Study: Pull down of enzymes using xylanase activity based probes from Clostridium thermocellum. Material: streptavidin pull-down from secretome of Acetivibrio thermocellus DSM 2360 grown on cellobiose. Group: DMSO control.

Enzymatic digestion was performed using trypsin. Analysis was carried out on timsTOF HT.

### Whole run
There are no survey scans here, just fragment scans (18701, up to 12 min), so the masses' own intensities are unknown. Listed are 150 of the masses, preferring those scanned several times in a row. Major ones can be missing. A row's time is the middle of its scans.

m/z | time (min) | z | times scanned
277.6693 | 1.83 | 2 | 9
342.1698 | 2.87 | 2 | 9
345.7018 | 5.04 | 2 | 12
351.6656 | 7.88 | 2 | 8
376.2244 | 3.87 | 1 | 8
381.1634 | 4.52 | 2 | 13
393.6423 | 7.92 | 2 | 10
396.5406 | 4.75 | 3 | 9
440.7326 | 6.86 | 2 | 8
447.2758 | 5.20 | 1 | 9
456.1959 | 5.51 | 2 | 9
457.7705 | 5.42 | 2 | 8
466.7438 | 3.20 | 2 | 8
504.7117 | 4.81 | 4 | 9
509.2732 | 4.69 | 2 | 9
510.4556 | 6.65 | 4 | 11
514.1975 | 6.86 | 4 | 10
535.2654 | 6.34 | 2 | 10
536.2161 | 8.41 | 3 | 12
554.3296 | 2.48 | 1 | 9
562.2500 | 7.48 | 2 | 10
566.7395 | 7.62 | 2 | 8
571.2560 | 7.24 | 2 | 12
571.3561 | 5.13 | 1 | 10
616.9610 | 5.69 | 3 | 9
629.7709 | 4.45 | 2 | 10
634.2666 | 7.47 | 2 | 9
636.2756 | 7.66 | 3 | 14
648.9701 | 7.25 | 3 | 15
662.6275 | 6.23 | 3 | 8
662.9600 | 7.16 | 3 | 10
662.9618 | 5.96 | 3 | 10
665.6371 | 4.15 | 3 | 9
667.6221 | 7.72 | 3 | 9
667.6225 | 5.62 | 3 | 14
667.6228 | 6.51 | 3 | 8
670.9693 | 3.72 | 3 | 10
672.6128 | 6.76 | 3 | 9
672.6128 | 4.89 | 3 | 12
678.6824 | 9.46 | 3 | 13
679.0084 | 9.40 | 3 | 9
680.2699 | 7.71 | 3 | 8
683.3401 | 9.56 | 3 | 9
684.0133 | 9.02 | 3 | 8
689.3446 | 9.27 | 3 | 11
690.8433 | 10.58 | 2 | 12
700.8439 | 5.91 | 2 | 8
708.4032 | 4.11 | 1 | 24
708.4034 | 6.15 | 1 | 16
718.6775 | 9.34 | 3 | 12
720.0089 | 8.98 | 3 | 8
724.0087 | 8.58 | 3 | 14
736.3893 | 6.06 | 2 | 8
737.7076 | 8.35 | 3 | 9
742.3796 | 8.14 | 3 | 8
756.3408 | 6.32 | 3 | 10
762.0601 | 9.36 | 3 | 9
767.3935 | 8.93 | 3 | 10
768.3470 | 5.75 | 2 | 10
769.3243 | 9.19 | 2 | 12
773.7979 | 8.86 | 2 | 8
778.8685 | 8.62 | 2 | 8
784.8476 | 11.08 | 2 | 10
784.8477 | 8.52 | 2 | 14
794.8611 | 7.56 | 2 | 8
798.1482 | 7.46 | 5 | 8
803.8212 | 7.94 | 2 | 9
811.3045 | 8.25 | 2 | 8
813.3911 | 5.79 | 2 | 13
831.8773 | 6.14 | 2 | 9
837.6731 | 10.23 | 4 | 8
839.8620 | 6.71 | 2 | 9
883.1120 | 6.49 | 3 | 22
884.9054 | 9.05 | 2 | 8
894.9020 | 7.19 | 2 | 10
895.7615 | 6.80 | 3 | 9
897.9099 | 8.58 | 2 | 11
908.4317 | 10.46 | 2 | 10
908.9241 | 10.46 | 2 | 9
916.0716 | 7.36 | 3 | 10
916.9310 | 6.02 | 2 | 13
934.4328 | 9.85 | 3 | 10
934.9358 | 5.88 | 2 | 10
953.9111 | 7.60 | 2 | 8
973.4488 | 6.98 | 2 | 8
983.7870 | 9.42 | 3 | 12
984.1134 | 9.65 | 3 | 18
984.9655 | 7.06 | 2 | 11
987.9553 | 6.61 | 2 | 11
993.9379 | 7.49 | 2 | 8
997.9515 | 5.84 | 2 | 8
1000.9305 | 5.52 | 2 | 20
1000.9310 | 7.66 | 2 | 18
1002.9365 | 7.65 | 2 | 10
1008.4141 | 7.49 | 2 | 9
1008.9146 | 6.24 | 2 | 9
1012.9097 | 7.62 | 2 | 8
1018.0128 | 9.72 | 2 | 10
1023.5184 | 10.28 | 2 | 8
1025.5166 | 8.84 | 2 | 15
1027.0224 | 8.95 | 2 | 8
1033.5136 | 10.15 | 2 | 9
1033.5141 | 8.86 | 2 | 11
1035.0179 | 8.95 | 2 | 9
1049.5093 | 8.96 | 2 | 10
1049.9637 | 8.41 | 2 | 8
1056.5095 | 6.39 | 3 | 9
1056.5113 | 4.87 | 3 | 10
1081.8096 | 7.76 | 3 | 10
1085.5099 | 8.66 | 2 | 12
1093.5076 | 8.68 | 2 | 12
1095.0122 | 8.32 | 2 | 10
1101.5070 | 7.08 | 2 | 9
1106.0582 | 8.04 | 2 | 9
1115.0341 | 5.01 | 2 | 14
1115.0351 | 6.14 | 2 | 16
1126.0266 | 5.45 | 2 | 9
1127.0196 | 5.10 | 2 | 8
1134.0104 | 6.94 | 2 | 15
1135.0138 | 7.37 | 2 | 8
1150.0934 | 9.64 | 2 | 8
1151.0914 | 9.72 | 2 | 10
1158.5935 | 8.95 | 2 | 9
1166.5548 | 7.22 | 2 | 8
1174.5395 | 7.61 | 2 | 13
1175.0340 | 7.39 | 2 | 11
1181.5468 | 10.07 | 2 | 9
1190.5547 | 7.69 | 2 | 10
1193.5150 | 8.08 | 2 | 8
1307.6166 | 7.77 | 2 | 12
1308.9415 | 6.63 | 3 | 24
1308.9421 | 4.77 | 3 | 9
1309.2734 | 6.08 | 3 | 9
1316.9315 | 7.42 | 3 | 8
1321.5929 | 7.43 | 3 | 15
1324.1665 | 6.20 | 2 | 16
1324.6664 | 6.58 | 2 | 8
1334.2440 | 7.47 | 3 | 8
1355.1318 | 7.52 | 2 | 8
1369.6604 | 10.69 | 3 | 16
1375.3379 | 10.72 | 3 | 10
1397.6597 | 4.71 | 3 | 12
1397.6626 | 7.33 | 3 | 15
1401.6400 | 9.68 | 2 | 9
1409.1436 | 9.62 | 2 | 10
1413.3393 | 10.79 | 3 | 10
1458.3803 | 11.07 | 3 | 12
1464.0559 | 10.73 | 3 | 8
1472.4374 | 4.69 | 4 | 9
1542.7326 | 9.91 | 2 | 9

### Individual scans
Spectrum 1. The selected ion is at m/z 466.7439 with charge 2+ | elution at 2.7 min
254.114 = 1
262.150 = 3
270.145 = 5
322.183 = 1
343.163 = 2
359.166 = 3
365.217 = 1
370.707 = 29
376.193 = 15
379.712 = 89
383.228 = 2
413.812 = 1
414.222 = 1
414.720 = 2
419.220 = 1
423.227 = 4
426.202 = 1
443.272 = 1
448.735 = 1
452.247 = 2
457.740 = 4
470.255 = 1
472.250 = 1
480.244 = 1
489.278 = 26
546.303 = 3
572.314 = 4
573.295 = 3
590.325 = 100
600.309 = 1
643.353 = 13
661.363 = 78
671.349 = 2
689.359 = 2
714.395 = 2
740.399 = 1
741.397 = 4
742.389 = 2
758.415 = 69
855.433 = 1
Candidates, best first:
#1 SSPATLNSR [99%]
Protein: Trypsin (P00761, Sus scrofa), a common contaminant
Peak labels: 262.150 is y2, 376.193 is y3, 489.278 is y4, 590.325 is y5, 661.363 is y6, 758.415 is y7, 379.712 is y7^2, 423.227 is y8^2, 343.163 is b4, 359.166 is y3-17, 472.250 is y4-17, 572.314 is y5-18, 573.295 is y5-17, 643.353 is y6-18, 322.183 is y6-18^2, 740.399 is y7-18, 370.707 is y7-18^2, 414.222 is y8-18^2, 254.114 is b3-18, 426.202 is b5-18, 457.740 is prec-18^2, 270.145 is int PAT, 383.228 is int PATL

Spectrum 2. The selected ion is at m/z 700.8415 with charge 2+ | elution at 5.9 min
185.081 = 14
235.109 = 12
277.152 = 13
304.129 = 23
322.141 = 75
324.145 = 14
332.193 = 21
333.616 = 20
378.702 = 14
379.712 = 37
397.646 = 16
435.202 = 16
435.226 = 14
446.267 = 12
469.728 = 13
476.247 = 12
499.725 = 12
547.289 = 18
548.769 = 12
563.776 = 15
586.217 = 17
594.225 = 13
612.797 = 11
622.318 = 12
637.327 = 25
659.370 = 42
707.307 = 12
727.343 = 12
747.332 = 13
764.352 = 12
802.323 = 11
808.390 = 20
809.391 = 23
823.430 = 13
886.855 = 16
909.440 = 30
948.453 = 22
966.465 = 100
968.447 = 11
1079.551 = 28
Candidates, best first:
#1 SAYLGTGNYAAGQK [90%]
Protein: Periplasmic binding protein/LacI transcriptional regulator (Cthe_0393, A3DCF2)
Peak labels: 332.193 is y3, 637.327 is y6, 808.390 is y8, 909.440 is y9, 966.465 is y10, 1079.551 is y11, 322.141 is b3, 435.226 is b4, 764.352 is b8, 948.453 is y10-18, 612.797 is y12-18^2, 304.129 is b3-18, 747.332 is b8-17, 235.109 is int AY

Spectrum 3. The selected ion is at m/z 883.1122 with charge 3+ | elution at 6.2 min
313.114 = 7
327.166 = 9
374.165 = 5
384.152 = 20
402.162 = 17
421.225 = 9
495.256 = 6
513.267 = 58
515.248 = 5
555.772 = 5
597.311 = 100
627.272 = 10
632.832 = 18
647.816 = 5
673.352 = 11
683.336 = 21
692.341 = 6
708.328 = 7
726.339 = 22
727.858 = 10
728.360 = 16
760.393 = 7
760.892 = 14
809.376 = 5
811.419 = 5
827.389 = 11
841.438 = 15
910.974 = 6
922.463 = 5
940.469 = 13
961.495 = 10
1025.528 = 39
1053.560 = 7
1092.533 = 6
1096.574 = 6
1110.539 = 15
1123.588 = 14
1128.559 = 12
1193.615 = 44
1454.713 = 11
Candidates, best first:
#1 DGASAPQVTLSTPSAAPAPSPAPAQETK [90%]
Protein: Biotin/lipoyl attachment domain-containing protein (Cthe_0700, A3DDA6)
Peak labels: 673.352 is y6, 841.438 is y8, 421.225 is y8^2, 1025.528 is y10, 513.267 is y10^2, 1096.574 is y11, 1193.615 is y12, 597.311 is y12^2, 632.832 is y13^2, 760.393 is y16^2, 910.974 is y19^2, 961.495 is y20^2, 1123.588 is y23^2, 402.162 is b5, 627.272 is b7, 726.339 is b8, 827.389 is b9, 940.469 is b10, 1128.559 is b12, 1454.713 is b16, 313.114 is b4-18, 384.152 is b5-18, 708.328 is b8-18, 809.376 is b9-18, 922.463 is b10-18, 1110.539 is b12-18, 374.165 is a5, 327.166 is int ASAP, 495.256 is int PSAAPA

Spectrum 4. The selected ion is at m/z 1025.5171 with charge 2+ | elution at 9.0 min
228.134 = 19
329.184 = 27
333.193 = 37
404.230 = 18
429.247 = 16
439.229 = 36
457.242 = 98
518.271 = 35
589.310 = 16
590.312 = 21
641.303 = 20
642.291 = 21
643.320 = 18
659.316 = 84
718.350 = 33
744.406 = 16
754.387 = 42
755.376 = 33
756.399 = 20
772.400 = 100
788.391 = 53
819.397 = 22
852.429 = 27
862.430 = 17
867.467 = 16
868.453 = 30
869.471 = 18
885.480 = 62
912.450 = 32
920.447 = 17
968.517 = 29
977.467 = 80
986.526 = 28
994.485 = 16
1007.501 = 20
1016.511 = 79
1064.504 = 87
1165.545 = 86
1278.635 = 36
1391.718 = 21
Candidates, best first:
#1 INTQW[+15.9949]LLTSGTTEANAWK [90%]
Protein: Streptavidin (P22629, Streptomyces avidinii), a common contaminant
Peak labels: 333.193 is y2, 404.230 is y3, 518.271 is y4, 589.310 is y5, 718.350 is y6, 819.397 is y7, 920.447 is y8, 977.467 is y9, 1064.504 is y10, 1165.545 is y11, 1278.635 is y12, 1391.718 is y13, 228.134 is b2, 329.184 is b3, 457.242 is b4, 659.316 is b5, 772.400 is b6, 885.480 is b7, 986.526 is b8, 788.391 is y14-18^2, 852.429 is y15-18^2, 439.229 is b4-18, 641.303 is b5-18, 642.291 is b5-17, 754.387 is b6-18, 755.376 is b6-17, 867.467 is b7-18, 868.453 is b7-17, 968.517 is b8-18, 429.247 is a4, 744.406 is a6, 1016.511 is prec-18^2

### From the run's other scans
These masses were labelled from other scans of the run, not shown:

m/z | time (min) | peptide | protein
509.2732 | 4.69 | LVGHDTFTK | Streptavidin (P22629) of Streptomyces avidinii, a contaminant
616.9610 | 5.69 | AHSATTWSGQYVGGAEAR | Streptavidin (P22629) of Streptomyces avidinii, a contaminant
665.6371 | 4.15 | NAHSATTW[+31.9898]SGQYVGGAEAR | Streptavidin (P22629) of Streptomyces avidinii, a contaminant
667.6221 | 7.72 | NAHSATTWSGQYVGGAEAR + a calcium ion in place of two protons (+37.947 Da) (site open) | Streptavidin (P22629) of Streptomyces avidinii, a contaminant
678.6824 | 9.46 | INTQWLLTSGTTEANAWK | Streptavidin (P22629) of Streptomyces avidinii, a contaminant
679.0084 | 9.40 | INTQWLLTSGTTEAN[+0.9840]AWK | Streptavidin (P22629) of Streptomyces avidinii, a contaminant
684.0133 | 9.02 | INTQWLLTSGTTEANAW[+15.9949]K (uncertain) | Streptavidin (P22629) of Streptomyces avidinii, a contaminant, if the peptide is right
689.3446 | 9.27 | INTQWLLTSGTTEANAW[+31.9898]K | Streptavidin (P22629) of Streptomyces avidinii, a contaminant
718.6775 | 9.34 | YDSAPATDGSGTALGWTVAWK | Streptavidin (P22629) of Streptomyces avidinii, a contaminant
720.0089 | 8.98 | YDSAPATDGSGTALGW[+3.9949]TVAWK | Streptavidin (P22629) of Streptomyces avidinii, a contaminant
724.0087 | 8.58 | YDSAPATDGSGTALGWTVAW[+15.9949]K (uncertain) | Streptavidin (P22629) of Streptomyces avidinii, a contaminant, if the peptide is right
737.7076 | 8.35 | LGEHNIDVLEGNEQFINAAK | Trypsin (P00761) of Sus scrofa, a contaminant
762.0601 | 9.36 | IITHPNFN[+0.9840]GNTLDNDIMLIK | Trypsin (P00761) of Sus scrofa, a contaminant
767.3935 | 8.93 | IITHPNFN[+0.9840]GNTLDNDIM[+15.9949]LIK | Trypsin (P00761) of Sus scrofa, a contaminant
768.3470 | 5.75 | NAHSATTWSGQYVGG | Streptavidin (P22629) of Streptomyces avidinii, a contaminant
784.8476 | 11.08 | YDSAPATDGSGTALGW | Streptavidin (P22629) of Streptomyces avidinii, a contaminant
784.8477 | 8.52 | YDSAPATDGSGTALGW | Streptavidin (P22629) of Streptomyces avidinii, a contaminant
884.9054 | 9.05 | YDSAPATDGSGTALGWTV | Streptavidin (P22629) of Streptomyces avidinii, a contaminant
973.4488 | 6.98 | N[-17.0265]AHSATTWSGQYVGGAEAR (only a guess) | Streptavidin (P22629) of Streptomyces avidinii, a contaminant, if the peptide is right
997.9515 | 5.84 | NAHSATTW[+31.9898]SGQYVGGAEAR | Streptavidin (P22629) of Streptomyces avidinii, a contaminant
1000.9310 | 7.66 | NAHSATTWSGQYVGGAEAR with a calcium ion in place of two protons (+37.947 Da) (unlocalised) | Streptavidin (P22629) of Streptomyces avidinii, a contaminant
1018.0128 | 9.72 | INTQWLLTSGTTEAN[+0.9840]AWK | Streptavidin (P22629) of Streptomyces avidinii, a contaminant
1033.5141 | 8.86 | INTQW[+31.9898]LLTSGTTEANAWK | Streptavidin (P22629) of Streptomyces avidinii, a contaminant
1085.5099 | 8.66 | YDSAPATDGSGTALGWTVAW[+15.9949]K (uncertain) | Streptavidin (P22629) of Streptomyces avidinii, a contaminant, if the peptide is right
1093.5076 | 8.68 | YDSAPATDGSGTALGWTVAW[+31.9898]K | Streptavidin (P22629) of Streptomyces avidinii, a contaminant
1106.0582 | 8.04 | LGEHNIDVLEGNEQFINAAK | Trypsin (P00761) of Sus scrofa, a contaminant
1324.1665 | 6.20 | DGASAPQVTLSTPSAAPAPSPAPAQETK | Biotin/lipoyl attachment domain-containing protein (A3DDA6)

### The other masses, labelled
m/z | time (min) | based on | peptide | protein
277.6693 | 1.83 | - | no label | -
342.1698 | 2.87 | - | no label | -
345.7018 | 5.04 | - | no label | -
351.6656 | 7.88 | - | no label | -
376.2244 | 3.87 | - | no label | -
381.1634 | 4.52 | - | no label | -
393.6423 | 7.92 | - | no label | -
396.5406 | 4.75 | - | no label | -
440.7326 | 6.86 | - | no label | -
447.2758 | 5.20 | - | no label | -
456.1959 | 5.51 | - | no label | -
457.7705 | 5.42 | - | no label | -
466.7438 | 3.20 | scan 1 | SSPATLNSR | Trypsin (P00761) of Sus scrofa, a contaminant
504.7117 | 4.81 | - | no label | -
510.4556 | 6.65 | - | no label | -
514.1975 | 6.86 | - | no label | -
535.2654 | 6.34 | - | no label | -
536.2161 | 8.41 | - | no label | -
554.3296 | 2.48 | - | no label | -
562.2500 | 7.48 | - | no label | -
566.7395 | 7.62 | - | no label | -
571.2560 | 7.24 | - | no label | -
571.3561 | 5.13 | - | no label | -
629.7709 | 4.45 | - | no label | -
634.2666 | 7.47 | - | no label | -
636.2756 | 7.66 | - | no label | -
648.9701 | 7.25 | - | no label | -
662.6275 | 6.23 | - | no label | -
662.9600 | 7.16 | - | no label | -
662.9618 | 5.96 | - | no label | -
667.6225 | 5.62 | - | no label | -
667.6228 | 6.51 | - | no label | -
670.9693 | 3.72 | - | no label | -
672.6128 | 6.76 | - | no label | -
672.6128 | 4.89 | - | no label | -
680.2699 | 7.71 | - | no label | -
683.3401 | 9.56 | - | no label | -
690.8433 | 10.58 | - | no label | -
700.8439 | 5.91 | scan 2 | SAYLGTGNYAAGQK | Periplasmic binding protein/LacI transcriptional regulator (A3DCF2)
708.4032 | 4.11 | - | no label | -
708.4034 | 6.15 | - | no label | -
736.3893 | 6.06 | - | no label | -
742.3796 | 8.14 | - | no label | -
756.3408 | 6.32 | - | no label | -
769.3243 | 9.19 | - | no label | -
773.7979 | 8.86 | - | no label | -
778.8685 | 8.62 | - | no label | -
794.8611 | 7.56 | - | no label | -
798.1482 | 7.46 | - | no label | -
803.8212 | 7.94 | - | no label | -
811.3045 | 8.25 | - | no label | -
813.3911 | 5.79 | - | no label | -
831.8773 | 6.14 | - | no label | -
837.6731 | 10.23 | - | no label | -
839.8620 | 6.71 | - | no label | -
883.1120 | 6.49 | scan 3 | DGASAPQVTLSTPSAAPAPSPAPAQETK | Biotin/lipoyl attachment domain-containing protein (A3DDA6)
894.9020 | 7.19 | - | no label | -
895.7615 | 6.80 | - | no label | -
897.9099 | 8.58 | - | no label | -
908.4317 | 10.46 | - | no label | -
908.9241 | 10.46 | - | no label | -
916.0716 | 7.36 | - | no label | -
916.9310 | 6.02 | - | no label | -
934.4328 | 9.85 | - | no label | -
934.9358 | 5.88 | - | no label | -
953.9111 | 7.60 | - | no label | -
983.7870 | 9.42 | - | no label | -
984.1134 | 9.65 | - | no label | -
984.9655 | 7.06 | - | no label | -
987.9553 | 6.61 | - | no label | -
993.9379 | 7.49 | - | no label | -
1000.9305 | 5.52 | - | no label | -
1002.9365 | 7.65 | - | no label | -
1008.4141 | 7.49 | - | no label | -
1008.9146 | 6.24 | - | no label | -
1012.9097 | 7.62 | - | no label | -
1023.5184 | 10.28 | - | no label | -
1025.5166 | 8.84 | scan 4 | INTQW[+15.9949]LLTSGTTEANAWK | Streptavidin (P22629) of Streptomyces avidinii, a contaminant
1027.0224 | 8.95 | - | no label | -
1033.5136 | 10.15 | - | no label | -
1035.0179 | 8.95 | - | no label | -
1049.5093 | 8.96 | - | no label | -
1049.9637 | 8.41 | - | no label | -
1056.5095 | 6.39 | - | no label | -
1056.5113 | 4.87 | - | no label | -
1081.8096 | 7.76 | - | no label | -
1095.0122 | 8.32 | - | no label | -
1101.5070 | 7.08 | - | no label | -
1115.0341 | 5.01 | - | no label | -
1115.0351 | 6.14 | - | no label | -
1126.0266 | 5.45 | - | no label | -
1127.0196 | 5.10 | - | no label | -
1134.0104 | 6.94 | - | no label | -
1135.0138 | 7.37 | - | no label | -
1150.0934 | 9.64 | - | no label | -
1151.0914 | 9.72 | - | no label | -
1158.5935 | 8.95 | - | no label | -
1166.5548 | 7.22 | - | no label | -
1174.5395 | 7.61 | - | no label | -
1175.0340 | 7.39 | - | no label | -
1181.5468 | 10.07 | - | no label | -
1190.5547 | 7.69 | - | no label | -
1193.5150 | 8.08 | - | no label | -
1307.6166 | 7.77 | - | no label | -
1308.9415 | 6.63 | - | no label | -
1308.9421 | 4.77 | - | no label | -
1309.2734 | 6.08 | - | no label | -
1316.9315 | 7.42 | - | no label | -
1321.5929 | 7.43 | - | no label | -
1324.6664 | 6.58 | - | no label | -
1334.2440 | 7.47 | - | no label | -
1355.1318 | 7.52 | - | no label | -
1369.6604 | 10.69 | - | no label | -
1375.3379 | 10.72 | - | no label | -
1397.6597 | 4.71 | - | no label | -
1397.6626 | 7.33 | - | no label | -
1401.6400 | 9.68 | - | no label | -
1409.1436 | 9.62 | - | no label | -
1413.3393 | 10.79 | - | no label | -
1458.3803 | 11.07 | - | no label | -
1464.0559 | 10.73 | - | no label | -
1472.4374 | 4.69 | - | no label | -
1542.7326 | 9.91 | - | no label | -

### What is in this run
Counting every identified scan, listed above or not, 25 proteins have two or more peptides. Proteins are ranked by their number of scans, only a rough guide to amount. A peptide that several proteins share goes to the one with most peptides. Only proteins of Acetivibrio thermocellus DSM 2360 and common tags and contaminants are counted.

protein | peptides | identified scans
Streptavidin (P22629, Streptomyces avidinii), a common contaminant | 68 | 932
Trypsin (P00761, Sus scrofa), a common contaminant | 31 | 201
Biotin/lipoyl attachment domain-containing protein (Cthe_0700, A3DDA6) | 15 | 69
Periplasmic binding protein/LacI transcriptional regulator (Cthe_0393, A3DCF2) | 14 | 58
Extracellular solute-binding protein family 1 (Cthe_1020, A3DE73) | 20 | 56
Keratin, type II cytoskeletal 1 (KRT1, P04264, Homo sapiens), a common contaminant | 24 | 55
Keratin, type I cytoskeletal 10 (KRT10, P13645, Homo sapiens), a common contaminant | 19 | 41
Keratin, type I cytoskeletal 16 (KRT16, P08779, Homo sapiens), a common contaminant | 20 | 39
Keratin, type II cytoskeletal 6A (KRT6A, P02538, Homo sapiens), a common contaminant | 13 | 27
Keratin, type II cytoskeletal 2 epidermal (KRT2, P35908, Homo sapiens), a common contaminant | 15 | 24
Keratin, type I cytoskeletal 9 (KRT9, P35527, Homo sapiens), a common contaminant | 13 | 22
Lipoprotein (Cthe_1555, A3DFQ2) | 9 | 13
Keratin, type II cytoskeletal 5 (KRT5, P13647, Homo sapiens), a common contaminant | 6 | 9
Keratin, type I cytoskeletal 14 (KRT14, P02533, Homo sapiens), a common contaminant | 6 | 9
Copper amine oxidase-like domain-containing protein (Cthe_1912, A3DGQ2) | 5 | 6
Ig domain protein (Cthe_2348, A3DHX1) | 3 | 6
Flotillin-like protein FloA (floA, A3DDR3) | 3 | 5
Keratin, type I cytoskeletal 17 (KRT17, Q04695, Homo sapiens), a common contaminant | 4 | 4
Aldehyde-alcohol dehydrogenase (Cthe_0423, A3DCI2) | 4 | 4
Hornerin (HRNR, Q86YZ3, Homo sapiens), a common contaminant | 2 | 4
Keratin, type II cytoskeletal 6B (KRT6B, P04259, Homo sapiens), a common contaminant | 2 | 2
Carbohydrate binding family 6 (Cthe_1271, A3DEX4) | 2 | 2
Uncharacterized protein (Cthe_2806, A3DJ76) | 2 | 2
Carbohydrate binding family 25 (Cthe_3163, A3DK79) | 2 | 2
Uncharacterized protein (Cthe_1372, A3DF75) | 2 | 2